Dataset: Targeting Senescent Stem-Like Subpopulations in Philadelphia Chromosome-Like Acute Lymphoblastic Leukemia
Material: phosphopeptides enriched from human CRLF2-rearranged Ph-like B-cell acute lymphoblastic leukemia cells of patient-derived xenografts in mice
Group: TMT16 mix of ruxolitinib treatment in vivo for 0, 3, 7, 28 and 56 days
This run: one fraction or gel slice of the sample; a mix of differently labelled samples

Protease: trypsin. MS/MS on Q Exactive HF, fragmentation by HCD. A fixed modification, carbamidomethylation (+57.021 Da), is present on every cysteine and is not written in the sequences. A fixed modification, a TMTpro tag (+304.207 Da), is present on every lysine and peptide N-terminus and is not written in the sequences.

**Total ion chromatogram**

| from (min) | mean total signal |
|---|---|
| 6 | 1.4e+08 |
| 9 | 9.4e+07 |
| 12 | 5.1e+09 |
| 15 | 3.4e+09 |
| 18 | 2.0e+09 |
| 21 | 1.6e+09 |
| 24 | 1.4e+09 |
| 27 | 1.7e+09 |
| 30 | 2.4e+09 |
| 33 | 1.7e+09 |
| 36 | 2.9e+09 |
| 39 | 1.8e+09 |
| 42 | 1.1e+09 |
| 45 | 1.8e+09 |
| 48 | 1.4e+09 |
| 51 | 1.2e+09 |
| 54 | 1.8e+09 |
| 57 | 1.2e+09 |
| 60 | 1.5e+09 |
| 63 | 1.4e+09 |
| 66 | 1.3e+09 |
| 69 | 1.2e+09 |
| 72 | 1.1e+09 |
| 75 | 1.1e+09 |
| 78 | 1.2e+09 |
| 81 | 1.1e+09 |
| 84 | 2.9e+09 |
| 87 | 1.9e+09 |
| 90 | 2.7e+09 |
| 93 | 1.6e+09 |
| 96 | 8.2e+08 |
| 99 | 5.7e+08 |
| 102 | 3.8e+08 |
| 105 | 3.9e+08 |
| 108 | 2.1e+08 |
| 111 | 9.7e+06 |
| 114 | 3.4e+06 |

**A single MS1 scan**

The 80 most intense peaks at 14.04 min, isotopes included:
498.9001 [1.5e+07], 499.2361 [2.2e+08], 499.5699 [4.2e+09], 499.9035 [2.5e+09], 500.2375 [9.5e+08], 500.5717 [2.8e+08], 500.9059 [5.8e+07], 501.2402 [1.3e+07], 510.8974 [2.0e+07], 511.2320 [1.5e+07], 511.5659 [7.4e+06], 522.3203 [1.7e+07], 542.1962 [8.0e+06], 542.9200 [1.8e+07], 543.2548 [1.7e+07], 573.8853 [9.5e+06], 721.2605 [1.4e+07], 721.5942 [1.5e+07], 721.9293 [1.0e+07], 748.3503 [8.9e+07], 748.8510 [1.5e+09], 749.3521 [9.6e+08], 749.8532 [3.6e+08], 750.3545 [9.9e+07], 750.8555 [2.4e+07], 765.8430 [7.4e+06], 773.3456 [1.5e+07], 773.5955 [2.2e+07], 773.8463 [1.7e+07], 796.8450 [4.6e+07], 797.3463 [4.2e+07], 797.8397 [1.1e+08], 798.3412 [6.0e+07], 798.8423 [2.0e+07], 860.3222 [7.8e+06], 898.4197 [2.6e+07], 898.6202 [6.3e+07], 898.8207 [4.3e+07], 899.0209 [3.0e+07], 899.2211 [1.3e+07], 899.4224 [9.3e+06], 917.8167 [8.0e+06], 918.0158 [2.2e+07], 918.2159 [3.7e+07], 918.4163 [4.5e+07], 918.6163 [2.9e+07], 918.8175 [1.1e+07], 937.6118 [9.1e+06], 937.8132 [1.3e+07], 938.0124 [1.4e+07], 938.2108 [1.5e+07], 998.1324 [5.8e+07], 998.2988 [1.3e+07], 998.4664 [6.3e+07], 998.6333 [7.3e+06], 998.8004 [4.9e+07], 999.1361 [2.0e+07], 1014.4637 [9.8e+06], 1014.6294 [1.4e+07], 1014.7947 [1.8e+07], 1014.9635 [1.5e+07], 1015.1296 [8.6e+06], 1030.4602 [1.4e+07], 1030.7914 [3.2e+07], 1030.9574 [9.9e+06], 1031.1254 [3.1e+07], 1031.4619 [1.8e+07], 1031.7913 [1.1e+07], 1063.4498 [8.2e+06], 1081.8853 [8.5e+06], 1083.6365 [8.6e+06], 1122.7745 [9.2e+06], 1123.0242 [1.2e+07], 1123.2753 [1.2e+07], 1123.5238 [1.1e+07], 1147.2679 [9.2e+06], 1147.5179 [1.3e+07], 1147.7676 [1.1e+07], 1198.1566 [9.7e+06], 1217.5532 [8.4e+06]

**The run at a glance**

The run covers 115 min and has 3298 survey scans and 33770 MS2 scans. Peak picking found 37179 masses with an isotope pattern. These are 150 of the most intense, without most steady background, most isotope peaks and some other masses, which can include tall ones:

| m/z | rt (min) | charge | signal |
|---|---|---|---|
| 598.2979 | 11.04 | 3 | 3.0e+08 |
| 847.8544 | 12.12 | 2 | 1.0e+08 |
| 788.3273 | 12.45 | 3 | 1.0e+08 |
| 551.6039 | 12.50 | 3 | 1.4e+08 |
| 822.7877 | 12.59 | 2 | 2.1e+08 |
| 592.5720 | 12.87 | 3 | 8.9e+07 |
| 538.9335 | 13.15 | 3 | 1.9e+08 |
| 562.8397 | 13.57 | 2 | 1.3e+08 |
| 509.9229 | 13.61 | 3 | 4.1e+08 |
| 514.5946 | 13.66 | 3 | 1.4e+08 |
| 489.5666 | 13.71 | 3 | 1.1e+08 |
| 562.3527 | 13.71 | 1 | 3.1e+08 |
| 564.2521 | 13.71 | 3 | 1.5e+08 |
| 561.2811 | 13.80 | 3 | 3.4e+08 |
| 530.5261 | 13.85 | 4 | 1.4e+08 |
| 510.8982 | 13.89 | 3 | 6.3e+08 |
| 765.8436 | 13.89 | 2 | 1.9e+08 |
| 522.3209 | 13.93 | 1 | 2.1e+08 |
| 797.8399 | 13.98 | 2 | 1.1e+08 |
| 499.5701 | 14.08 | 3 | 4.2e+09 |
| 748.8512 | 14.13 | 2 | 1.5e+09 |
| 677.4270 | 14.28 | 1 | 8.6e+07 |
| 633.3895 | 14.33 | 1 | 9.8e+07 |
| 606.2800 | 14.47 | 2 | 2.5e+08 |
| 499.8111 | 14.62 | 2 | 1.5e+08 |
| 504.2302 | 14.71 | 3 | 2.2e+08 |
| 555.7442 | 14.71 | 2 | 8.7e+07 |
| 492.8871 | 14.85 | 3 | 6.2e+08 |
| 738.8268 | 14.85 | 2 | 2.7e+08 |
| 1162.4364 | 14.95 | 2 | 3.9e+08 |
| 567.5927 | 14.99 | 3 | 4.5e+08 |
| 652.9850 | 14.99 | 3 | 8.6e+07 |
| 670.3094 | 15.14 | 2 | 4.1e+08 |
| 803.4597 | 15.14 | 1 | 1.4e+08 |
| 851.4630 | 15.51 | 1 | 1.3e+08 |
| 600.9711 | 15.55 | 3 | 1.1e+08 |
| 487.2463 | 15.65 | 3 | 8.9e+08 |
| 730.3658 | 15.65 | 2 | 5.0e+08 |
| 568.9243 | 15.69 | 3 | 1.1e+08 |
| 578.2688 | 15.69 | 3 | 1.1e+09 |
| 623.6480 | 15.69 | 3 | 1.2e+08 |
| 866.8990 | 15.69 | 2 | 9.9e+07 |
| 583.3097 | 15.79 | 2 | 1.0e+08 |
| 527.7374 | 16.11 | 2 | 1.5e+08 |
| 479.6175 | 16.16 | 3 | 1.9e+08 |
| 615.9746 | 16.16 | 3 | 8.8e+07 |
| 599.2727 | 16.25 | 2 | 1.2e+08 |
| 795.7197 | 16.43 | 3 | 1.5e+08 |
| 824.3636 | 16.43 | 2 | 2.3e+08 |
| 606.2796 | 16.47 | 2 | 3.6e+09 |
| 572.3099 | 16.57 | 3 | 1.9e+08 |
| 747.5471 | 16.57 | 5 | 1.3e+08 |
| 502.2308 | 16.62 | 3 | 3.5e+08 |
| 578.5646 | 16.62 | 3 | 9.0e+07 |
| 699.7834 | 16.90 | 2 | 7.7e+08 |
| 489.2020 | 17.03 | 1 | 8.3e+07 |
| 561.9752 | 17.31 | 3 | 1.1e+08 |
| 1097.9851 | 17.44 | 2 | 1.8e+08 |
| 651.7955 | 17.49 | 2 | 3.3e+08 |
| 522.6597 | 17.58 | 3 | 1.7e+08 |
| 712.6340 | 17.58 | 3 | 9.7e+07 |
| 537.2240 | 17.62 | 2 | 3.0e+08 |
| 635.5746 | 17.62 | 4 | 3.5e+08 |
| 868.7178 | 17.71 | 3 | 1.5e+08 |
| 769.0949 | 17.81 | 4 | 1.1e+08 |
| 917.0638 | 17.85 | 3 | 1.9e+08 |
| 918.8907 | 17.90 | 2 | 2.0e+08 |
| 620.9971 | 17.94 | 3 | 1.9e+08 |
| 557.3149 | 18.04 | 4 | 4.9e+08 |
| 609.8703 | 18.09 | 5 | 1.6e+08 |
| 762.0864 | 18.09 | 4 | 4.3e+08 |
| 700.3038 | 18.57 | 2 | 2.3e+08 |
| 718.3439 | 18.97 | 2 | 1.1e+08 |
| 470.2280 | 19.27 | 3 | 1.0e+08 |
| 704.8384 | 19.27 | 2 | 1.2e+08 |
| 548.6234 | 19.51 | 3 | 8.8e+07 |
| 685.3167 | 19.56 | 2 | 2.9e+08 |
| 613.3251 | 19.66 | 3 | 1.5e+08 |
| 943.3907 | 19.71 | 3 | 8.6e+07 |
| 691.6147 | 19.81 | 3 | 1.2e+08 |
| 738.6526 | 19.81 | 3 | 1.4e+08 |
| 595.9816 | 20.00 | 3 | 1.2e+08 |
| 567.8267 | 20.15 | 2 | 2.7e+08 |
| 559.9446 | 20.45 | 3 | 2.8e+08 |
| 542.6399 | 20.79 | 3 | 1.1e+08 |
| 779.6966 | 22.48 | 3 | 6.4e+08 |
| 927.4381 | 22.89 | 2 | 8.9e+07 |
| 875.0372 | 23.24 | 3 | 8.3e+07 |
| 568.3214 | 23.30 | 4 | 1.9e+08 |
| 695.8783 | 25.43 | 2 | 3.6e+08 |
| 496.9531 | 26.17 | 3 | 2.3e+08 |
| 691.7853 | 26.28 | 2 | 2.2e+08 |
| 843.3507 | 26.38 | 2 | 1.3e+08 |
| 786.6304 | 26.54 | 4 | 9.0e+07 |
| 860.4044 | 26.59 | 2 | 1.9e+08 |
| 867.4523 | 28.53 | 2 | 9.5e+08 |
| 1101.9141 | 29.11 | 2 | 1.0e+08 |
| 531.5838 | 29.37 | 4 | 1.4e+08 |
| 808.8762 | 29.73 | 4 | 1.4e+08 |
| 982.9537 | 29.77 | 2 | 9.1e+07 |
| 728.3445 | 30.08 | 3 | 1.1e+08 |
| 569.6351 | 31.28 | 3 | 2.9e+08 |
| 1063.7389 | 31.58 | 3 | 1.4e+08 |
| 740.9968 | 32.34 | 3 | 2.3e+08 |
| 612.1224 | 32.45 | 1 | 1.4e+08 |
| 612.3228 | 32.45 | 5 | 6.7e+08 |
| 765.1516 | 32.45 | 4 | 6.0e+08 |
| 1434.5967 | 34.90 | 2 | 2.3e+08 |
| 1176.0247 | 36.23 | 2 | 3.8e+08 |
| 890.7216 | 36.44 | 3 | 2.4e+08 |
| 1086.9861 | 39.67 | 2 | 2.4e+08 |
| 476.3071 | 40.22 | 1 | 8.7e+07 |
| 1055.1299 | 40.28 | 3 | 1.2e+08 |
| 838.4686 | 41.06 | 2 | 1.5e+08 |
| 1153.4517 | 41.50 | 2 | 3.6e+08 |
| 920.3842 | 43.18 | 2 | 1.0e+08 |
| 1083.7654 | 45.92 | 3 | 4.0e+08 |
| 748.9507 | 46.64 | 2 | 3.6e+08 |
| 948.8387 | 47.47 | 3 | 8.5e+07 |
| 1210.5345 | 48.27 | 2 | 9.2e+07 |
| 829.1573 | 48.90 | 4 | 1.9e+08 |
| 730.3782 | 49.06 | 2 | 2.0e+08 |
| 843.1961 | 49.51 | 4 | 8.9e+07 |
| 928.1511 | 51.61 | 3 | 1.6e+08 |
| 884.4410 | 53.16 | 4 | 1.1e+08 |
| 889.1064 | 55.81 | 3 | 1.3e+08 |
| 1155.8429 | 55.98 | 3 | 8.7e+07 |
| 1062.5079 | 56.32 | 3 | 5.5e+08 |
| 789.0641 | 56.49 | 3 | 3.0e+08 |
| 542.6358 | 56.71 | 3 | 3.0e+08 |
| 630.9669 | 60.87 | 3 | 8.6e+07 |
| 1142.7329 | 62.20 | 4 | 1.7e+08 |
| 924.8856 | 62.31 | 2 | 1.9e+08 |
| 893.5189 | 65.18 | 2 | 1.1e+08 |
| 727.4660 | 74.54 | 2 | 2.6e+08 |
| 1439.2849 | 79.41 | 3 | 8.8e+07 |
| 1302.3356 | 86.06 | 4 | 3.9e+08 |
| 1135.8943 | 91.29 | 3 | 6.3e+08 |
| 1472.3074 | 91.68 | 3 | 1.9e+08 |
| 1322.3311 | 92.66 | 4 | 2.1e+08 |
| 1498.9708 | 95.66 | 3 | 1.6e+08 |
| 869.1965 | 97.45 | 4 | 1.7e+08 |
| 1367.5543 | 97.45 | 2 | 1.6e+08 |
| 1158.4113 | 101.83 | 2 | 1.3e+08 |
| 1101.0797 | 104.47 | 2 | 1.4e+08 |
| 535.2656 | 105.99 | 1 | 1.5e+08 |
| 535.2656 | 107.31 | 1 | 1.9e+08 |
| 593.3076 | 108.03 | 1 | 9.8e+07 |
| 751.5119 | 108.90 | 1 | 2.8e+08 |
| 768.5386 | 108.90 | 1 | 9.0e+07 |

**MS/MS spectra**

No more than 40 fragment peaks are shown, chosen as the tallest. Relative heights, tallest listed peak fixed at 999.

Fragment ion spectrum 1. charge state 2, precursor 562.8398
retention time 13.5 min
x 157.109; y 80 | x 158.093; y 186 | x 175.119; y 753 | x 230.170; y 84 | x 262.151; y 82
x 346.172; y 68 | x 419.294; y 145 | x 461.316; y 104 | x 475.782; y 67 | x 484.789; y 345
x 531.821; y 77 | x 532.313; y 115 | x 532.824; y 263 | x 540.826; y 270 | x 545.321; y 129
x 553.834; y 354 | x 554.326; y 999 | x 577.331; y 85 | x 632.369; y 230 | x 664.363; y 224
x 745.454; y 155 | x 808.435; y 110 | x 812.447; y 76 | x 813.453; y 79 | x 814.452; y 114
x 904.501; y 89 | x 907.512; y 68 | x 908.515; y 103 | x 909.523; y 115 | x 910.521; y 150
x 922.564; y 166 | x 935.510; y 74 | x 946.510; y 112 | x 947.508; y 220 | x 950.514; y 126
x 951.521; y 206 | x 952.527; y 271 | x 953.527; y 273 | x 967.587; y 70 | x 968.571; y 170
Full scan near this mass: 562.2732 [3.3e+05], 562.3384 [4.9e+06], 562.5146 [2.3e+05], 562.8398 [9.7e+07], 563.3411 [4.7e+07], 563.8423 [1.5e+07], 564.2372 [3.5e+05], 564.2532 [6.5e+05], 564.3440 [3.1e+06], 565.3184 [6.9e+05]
Peak labels: 175.119 (y1), 262.151 (y2), 577.331 (y5), 664.363 (y6), 461.316 (b1), 475.782 (b6(2+)), 157.109 (y1-H2O), 158.093 (y1-NH3), 346.172 (y3-NH3), 632.369 (b3-NH3), 745.454 (b4-NH3), 553.834 (parent-H2O(2+)), 554.326 (parent-NH3(2+))
Call: RSTITSR, probability 90%

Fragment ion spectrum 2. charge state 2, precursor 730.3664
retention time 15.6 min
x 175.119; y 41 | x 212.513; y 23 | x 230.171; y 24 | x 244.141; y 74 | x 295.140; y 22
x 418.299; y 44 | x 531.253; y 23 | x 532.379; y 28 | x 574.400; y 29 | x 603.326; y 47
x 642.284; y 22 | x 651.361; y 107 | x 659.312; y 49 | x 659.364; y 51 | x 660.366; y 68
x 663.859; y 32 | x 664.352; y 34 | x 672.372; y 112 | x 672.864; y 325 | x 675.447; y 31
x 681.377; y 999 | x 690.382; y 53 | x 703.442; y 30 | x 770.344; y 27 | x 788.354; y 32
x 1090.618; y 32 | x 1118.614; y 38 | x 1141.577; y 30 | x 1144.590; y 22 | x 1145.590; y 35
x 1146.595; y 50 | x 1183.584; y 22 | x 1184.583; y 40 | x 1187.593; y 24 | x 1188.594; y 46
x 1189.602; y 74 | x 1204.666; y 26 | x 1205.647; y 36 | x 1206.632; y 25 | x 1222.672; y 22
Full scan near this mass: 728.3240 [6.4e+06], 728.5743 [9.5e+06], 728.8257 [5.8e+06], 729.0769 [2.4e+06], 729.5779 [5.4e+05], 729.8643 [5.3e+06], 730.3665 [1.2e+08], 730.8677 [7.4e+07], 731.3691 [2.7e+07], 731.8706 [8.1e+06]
Peak labels: 175.119 (y1), 418.299 (b1), 574.400 (b2), 703.442 (b3), 1118.614 (b7), 244.141 (y2-H3PO4), 531.253 (y5-H3PO4), 659.312 (y6-H3PO4), 788.354 (y7-H3PO4), 675.447 (a3), 1090.618 (a7), 681.377 (parent-H3PO4(2+))
Call: LREQGTES[Phospho]R, probability 99%

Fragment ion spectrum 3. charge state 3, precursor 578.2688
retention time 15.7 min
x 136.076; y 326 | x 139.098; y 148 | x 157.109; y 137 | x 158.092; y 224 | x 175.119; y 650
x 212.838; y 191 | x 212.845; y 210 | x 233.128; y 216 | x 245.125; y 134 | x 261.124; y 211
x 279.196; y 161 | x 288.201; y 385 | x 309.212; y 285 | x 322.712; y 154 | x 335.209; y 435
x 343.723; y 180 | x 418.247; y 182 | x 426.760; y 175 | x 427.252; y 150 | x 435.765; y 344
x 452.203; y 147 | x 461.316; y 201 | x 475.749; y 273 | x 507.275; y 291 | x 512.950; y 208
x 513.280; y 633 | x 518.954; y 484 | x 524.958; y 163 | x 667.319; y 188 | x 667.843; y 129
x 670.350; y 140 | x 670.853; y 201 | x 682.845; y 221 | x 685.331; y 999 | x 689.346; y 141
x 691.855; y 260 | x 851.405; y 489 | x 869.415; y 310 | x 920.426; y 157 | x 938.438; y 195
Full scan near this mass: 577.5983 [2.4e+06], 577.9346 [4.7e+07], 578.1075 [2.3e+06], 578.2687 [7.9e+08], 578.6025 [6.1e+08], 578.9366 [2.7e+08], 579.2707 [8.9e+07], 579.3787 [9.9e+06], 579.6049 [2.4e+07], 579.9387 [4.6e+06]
Peak labels: 175.119 (y1), 685.331 (y5), 461.316 (b1), 309.212 (b2(2+)), 157.109 (y1-H2O), 158.092 (y1-NH3), 245.125 (y2-NH3), 667.319 (y5-H2O), 851.405 (y7-H3PO4), 343.723 (b3-H3PO4(2+)), 475.749 (b5-H3PO4(2+)), 136.076 (Imm-Y)
Call: RRS[Phospho]PS[Phospho]PYYSR, probability 98%

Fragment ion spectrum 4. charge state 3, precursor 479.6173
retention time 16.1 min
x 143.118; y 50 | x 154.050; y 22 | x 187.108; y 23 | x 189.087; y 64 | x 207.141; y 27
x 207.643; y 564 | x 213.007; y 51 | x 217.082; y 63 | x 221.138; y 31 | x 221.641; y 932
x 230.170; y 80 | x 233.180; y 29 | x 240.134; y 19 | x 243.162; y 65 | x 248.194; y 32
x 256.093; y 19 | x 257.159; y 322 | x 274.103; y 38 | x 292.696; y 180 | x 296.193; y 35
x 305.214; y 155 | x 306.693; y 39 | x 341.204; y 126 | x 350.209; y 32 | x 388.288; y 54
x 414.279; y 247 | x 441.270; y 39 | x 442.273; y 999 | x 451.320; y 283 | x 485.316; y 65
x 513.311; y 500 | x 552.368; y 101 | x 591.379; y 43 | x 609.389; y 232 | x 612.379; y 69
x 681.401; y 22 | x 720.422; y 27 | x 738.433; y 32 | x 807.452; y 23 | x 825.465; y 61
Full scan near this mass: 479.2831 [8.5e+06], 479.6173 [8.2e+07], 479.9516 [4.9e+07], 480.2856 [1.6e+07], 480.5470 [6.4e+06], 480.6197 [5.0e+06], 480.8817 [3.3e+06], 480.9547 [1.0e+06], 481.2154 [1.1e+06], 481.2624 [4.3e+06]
Peak labels: 451.320 (y1), 552.368 (y2), 609.389 (y3), 738.433 (y4), 825.465 (y5), 442.273 (b1), 221.641 (b1(2+)), 513.311 (b2), 257.159 (b2(2+)), 612.379 (b3), 306.693 (b3(2+)), 350.209 (b4(2+)), 591.379 (y3-H2O), 296.193 (y3-H2O(2+)), 720.422 (y4-H2O), 807.452 (y5-H2O), 681.401 (b4-H2O), 341.204 (b4-H2O(2+)), 414.279 (a1), 485.316 (a2), 187.108 (VS internal), 189.087 (SE-CO internal), 217.082 (SE internal), 256.093 (SEG-H2O internal), 274.103 (SEG internal), 305.214 (whole tag)
Call: HAVSEGTK, probability 99%

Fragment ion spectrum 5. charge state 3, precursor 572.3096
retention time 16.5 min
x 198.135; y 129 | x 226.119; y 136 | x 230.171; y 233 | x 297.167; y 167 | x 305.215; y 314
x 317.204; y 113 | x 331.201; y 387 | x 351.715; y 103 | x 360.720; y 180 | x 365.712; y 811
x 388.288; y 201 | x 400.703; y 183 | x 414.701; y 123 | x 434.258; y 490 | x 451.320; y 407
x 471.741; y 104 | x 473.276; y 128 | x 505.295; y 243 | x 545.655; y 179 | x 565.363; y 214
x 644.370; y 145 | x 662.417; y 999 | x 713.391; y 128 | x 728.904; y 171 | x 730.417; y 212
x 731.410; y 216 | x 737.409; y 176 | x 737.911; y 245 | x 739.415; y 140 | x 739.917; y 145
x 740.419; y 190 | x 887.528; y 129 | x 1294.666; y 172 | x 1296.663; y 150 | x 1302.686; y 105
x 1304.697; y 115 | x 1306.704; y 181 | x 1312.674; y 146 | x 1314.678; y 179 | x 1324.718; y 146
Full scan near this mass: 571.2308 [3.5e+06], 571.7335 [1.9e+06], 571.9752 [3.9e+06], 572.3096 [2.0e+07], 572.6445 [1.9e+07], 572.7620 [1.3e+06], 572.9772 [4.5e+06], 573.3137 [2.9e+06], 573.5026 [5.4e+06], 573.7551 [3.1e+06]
Peak labels: 451.320 (y1), 565.363 (y2), 662.417 (y3), 887.528 (y5), 434.258 (b1), 505.295 (b2), 331.201 (b3(2+)), 414.701 (b4(2+)), 644.370 (b3-NH3), 730.417 (b4-H3PO4), 365.712 (b4-H3PO4(2+)), 226.119 (PQ internal), 305.215 (whole tag)
Call: EARS[Phospho]PQPNK, probability 99%

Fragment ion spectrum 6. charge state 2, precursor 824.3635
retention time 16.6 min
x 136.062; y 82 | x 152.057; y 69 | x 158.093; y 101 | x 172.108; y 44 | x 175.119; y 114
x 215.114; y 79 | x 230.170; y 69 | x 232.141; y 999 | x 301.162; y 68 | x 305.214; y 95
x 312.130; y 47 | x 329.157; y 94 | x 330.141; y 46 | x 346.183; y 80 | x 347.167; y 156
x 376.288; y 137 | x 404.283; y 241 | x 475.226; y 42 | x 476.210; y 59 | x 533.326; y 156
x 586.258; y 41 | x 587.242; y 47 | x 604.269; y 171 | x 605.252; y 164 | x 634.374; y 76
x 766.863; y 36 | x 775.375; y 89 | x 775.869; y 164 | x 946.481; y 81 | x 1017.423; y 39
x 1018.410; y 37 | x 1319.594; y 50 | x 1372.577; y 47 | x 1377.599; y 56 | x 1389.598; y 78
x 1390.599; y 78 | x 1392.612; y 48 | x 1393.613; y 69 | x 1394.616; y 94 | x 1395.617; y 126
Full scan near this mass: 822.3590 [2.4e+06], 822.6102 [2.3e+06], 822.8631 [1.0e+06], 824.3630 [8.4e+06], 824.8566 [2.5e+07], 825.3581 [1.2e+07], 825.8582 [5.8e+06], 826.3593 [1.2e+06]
Peak labels: 175.119 (y1), 232.141 (y2), 346.183 (y3), 475.226 (y4), 604.269 (y5), 404.283 (b1), 533.326 (b2), 634.374 (b3), 158.093 (y1-NH3), 215.114 (y2-NH3), 329.157 (y3-NH3), 586.258 (y5-H2O), 587.242 (y5-NH3), 1017.423 (y9-H3PO4), 946.481 (b6-H3PO4), 376.288 (a1), 775.375 (parent-H3PO4(2+)), 305.214 (whole tag)
Call: VETQS[Phospho]DEENGR, probability 95%

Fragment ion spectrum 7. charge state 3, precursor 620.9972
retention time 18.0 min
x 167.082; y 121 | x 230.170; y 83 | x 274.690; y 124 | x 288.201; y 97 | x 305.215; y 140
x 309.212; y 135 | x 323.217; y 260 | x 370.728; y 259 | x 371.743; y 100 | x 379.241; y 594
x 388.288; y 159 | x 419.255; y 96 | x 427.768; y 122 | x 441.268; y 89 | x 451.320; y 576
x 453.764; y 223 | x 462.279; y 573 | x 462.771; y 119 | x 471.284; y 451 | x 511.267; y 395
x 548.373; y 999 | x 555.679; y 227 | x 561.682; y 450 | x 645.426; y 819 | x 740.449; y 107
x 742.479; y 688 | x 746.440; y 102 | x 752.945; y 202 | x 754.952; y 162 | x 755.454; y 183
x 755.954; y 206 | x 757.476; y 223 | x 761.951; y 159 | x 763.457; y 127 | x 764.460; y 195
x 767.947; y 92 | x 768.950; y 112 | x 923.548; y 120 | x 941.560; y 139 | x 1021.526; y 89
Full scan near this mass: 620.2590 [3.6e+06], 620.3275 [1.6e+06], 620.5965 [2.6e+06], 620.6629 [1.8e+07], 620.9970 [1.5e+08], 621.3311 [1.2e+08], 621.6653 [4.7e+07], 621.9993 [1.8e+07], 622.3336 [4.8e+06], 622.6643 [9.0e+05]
Peak labels: 451.320 (y1), 548.373 (y2), 274.690 (y2(2+)), 645.426 (y3), 323.217 (y3(2+)), 742.479 (y4), 371.743 (y4(2+)), 309.212 (b2(2+)), 757.476 (b4-H3PO4), 379.241 (b4-H3PO4(2+)), 427.768 (b5-H3PO4(2+)), 1021.526 (b6-H3PO4), 511.267 (b6-H3PO4(2+)), 305.215 (whole tag)
Call: RRAS[Phospho]PS[Phospho]PPPK, probability 99%

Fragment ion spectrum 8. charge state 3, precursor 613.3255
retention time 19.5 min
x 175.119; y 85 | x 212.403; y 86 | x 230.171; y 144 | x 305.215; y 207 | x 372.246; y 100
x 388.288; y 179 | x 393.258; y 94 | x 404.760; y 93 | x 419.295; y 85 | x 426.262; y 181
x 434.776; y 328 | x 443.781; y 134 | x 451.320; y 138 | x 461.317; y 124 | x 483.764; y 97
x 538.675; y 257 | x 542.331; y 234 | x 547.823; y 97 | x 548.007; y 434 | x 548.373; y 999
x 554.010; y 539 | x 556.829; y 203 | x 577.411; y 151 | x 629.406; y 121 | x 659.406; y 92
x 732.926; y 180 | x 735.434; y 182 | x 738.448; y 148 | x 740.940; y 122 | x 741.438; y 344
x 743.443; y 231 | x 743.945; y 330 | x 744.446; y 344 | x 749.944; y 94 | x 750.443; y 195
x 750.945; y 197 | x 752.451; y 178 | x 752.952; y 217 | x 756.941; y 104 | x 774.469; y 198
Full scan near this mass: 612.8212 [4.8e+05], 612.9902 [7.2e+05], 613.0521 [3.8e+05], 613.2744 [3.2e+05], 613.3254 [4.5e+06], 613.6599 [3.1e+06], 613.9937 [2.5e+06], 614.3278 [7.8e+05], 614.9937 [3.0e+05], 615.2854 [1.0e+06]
Peak labels: 451.320 (y1), 548.373 (y2), 774.469 (y4), 461.317 (b1), 659.406 (y3-H2O), 629.406 (b3-H3PO4), 393.258 (b4-H3PO4(2+)), 483.764 (b5-H3PO4(2+)), 305.215 (whole tag)
Call: RVS[Phospho]RT[Phospho]PEPK, probability 99%

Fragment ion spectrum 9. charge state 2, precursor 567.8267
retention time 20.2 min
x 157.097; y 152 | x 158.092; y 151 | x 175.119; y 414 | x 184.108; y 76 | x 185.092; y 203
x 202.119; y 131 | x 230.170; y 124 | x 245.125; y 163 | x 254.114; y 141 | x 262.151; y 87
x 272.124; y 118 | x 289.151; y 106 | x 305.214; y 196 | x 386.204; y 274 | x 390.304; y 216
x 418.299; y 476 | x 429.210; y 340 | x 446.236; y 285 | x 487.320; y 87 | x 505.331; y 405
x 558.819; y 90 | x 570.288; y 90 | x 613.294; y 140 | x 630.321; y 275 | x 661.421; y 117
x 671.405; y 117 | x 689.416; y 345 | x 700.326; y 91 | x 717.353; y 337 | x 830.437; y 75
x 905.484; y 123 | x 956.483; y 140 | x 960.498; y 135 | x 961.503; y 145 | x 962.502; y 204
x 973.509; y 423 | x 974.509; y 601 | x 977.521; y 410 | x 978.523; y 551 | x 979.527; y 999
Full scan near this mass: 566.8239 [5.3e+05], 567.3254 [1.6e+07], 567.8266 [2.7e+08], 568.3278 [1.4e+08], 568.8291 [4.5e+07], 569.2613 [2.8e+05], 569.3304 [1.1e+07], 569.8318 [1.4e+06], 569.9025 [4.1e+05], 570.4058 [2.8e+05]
Peak labels: 175.119 (y1), 262.151 (y2), 446.236 (y4), 630.321 (y6), 717.353 (y7), 418.299 (b1), 505.331 (b2), 689.416 (b4), 158.092 (y1-NH3), 245.125 (y2-NH3), 429.210 (y4-NH3), 613.294 (y6-NH3), 700.326 (y7-NH3), 487.320 (b2-H2O), 671.405 (b4-H2O), 390.304 (a1), 661.421 (a4), 558.819 (parent-H2O(2+)), 157.097 (SP-CO internal), 185.092 (SP internal), 254.114 (SPS-H2O internal), 272.124 (SPS internal), 305.214 (whole tag)
Call: LSPSPSSR, probability 98%

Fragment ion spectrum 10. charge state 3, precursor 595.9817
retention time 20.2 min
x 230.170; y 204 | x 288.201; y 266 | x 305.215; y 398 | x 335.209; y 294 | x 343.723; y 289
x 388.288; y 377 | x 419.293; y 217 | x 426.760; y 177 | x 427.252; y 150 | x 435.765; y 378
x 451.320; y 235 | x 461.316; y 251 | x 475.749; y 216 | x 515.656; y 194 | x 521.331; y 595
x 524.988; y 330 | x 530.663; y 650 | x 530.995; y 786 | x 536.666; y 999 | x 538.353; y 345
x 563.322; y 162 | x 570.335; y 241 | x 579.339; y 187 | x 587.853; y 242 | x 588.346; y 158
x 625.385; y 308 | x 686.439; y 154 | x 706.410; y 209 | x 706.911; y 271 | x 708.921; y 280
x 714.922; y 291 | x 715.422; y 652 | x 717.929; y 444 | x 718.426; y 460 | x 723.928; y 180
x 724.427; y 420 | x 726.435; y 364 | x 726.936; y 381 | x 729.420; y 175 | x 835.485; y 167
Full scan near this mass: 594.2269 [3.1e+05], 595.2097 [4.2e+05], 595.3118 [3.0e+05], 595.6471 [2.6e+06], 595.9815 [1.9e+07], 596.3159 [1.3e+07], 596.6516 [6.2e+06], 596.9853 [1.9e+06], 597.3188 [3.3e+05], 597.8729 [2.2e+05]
Peak labels: 451.320 (y1), 538.353 (y2), 625.385 (y3), 461.316 (b1), 521.331 (y2-NH3), 686.439 (b3-H3PO4), 343.723 (b3-H3PO4(2+)), 475.749 (b5-H3PO4(2+)), 563.322 (parent-H3PO4(3+)), 305.215 (whole tag)
Call: RRS[Phospho]PS[Phospho]LSSK, probability 90% or RRS[Phospho]PSLS[Phospho]SK, probability 5%
The peaks do not settle the modification site.

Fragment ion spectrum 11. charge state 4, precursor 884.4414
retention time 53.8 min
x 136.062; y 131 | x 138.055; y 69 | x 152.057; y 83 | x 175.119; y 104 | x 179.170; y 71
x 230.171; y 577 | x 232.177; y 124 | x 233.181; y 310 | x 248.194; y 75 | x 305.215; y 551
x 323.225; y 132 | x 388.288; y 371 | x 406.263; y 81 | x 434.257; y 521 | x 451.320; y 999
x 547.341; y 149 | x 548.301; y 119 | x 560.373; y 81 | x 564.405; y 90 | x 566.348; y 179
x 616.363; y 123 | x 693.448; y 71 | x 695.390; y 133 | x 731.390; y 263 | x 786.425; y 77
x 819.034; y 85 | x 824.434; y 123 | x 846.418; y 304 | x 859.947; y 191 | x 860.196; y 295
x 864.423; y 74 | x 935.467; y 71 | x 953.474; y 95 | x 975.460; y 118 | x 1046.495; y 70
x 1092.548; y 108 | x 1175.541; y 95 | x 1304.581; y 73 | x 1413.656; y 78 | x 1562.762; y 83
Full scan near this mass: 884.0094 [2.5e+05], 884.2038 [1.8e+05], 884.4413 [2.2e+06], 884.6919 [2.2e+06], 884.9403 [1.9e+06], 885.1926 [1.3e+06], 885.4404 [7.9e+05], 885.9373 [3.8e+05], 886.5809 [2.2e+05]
Peak labels: 451.320 (y1), 566.348 (y2), 695.390 (y3), 824.434 (y4), 953.474 (y5), 786.425 (y8(2+)), 434.257 (b1), 547.341 (b2), 935.467 (y5-H2O), 616.363 (b3-H3PO4), 731.390 (b4-H3PO4), 846.418 (b5-H3PO4), 975.460 (b6-H3PO4), 1046.495 (b7-H3PO4), 1175.541 (b8-H3PO4), 1304.581 (b9-H3PO4), 406.263 (a1), 859.947 (parent-H3PO4(4+)), 305.215 (whole tag), 860.196 (parent-H3PO4(4+) 13C)
Call: EIS[Phospho]DDEAEEEKGEKEEEDK, probability 99%

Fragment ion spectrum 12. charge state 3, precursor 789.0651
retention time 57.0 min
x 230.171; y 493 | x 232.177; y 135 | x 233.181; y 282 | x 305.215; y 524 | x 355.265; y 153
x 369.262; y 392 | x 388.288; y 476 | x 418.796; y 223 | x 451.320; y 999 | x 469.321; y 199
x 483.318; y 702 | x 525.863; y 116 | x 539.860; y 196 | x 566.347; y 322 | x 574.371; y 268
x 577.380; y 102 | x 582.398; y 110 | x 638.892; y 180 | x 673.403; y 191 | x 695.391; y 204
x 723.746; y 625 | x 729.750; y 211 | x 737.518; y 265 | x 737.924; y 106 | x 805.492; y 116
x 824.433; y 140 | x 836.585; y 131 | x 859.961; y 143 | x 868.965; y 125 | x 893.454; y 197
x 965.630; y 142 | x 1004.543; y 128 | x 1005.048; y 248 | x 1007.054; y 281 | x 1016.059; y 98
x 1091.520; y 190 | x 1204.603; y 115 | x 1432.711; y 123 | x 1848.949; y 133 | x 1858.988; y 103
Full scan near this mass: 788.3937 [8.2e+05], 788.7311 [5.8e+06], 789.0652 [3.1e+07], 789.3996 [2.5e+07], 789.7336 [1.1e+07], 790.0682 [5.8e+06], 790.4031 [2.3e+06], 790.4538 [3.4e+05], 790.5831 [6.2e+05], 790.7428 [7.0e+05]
Peak labels: 451.320 (y1), 566.347 (y2), 695.391 (y3), 824.433 (y4), 737.518 (b1), 369.262 (b1(2+)), 836.585 (b2), 418.796 (b2(2+)), 965.630 (b3), 483.318 (b3(2+)), 539.860 (b4(2+)), 893.454 (y5-H3PO4), 574.371 (b5-H3PO4(2+)), 638.892 (b6-H3PO4(2+)), 305.215 (whole tag)
Call: KVELS[Phospho]ES[Phospho]EEDK, probability 99%

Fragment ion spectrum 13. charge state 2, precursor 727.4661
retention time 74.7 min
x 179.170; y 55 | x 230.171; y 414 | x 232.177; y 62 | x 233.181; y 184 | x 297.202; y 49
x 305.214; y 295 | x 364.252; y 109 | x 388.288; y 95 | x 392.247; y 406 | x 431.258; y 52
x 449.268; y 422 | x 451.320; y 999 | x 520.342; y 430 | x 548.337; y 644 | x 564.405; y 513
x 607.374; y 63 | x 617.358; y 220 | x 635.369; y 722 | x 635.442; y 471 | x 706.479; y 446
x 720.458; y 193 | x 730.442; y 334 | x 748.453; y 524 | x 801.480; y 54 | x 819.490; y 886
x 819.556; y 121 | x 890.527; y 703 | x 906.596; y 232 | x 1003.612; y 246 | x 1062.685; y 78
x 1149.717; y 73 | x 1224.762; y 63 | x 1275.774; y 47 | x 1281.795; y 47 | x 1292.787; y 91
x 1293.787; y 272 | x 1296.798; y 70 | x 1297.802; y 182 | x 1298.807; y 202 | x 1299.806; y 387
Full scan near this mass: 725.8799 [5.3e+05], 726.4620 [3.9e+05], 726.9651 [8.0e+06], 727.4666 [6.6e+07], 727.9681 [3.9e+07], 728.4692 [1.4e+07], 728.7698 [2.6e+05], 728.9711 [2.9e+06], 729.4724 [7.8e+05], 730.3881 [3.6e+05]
Peak labels: 451.320 (y1), 564.405 (y2), 635.442 (y3), 706.479 (y4), 819.556 (y5), 906.596 (y6), 1062.685 (y8), 392.247 (b1), 449.268 (b2), 548.337 (b3), 635.369 (b4), 748.453 (b5), 819.490 (b6), 890.527 (b7), 1003.612 (b8), 431.258 (b2-H2O), 617.358 (b4-H2O), 730.442 (b5-H2O), 801.480 (b6-H2O), 364.252 (a1), 520.342 (a3), 607.374 (a4), 720.458 (a5), 305.214 (whole tag)
Call: SGVSLAALK, probability 99%

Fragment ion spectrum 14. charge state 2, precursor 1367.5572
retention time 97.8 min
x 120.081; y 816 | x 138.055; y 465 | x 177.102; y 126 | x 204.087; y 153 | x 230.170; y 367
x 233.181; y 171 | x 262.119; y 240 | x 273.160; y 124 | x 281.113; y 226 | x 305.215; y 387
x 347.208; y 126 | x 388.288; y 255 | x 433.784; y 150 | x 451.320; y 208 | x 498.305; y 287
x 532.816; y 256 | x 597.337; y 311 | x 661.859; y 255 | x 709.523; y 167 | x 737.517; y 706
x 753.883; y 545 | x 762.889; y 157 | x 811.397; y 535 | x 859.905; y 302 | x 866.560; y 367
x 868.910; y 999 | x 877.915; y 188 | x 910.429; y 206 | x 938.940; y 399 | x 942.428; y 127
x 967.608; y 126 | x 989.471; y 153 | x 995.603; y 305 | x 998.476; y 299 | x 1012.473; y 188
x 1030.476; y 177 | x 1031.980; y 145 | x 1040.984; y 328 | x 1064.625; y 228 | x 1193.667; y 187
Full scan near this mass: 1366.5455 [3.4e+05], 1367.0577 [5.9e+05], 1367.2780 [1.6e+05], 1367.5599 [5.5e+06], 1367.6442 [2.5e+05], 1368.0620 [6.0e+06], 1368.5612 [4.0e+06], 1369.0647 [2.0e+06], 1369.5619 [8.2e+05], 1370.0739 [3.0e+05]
Peak labels: 281.113 (y2), 737.517 (b1), 866.560 (b2), 995.603 (b3), 1064.625 (b4-H3PO4), 1193.667 (b5-H3PO4), 709.523 (a1), 967.608 (a3), 262.119 (GFG internal), 120.081 (Imm-F), 305.215 (whole tag)
Call: KEES[Phospho]EES[Phospho]DDDM[Oxidation]GFGLFD, probability 90%

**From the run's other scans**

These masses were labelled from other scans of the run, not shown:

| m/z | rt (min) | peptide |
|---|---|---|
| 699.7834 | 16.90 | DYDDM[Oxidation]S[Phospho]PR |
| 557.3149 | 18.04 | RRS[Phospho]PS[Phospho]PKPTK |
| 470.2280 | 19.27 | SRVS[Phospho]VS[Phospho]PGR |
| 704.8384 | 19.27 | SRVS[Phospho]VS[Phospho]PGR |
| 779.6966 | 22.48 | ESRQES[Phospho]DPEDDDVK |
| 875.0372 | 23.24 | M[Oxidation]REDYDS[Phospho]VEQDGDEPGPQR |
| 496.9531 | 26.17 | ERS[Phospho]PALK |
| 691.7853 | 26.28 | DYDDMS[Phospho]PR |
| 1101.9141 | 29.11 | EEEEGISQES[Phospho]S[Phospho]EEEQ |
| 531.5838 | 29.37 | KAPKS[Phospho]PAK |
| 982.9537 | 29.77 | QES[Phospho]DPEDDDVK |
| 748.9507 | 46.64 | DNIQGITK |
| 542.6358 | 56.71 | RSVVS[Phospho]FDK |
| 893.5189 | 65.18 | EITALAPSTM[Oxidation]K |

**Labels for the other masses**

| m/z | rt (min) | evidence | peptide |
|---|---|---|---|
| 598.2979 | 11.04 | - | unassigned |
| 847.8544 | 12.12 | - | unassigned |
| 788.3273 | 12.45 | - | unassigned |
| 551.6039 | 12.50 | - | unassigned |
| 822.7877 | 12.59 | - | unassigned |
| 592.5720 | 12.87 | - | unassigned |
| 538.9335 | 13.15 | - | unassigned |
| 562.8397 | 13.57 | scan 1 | RSTITSR |
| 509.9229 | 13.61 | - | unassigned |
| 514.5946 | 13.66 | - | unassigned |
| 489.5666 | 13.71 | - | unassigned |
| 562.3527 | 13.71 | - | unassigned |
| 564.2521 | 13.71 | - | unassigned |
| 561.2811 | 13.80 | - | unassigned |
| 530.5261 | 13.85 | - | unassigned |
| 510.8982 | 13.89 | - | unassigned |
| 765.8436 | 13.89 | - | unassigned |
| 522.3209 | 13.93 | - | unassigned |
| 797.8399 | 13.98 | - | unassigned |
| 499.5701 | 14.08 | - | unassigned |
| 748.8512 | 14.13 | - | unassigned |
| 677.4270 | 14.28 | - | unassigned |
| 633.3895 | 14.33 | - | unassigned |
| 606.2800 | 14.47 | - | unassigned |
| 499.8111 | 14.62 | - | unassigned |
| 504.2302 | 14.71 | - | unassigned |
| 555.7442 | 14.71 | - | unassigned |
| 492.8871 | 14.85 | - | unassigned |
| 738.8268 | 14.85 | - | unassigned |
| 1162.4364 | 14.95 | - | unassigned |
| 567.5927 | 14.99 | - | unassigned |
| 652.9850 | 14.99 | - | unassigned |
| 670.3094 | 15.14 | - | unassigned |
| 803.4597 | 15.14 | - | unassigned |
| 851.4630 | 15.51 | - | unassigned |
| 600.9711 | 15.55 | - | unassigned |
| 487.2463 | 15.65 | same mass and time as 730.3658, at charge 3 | LREQGTES[Phospho]R |
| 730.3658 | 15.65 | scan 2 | LREQGTES[Phospho]R |
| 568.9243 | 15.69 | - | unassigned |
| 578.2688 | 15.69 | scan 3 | RRS[Phospho]PS[Phospho]PYYSR |
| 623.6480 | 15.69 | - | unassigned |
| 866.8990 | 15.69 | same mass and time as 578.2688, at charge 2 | RRS[Phospho]PS[Phospho]PYYSR |
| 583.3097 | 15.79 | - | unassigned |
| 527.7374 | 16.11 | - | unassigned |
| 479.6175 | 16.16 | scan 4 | HAVSEGTK |
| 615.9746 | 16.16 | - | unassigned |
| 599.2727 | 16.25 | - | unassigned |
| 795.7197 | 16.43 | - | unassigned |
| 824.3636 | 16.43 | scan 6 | VETQS[Phospho]DEENGR |
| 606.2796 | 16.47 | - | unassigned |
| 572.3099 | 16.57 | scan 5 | EARS[Phospho]PQPNK |
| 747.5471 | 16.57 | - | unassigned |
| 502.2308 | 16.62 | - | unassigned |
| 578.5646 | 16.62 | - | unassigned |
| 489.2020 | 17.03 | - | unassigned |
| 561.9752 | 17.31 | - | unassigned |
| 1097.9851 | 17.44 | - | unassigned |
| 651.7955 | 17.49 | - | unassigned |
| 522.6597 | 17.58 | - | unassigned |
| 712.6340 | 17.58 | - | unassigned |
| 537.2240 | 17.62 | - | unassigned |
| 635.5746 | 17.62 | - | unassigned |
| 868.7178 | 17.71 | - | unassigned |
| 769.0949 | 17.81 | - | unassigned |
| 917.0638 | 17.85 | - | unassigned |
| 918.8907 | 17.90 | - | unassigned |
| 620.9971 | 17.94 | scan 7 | RRAS[Phospho]PS[Phospho]PPPK |
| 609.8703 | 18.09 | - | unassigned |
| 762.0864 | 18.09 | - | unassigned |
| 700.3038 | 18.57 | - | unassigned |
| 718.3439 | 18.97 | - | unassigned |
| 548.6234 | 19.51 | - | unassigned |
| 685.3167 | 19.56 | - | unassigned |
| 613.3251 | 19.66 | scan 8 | RVS[Phospho]RT[Phospho]PEPK |
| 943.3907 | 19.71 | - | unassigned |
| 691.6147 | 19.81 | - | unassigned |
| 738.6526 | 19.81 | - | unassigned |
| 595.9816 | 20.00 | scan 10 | RRS[Phospho]PS[Phospho]LSSK (site uncertain) |
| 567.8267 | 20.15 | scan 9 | LSPSPSSR |
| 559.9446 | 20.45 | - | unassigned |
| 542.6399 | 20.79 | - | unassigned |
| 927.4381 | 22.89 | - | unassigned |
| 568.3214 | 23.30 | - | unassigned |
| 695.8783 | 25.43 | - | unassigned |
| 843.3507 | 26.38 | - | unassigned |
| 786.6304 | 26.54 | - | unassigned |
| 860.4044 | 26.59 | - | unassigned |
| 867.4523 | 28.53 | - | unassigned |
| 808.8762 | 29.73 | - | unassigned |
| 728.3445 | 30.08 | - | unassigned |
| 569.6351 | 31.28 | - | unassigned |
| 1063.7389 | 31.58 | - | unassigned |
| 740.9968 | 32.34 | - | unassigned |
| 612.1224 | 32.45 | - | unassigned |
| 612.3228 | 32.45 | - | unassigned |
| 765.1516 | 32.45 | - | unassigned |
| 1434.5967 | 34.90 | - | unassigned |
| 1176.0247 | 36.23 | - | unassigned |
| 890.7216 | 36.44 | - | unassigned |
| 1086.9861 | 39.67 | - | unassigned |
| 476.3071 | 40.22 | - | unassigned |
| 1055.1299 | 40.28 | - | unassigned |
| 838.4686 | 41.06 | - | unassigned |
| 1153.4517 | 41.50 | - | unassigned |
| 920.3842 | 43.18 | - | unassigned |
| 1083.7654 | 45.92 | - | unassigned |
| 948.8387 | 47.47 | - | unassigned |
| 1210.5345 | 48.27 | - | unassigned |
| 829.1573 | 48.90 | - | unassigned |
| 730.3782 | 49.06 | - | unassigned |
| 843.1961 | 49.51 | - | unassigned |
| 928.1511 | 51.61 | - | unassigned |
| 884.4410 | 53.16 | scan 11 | EIS[Phospho]DDEAEEEKGEKEEEDK |
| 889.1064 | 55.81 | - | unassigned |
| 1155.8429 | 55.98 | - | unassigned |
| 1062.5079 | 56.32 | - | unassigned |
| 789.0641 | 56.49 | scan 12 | KVELS[Phospho]ES[Phospho]EEDK |
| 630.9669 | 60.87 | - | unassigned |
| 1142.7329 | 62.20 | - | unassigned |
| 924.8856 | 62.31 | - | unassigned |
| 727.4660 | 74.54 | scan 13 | SGVSLAALK |
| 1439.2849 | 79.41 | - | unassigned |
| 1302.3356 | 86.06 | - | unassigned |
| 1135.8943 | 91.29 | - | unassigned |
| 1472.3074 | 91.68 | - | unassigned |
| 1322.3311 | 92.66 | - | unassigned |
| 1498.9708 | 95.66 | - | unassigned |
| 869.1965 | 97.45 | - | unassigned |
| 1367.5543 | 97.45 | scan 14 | KEES[Phospho]EES[Phospho]DDDM[Oxidation]GFGLFD |
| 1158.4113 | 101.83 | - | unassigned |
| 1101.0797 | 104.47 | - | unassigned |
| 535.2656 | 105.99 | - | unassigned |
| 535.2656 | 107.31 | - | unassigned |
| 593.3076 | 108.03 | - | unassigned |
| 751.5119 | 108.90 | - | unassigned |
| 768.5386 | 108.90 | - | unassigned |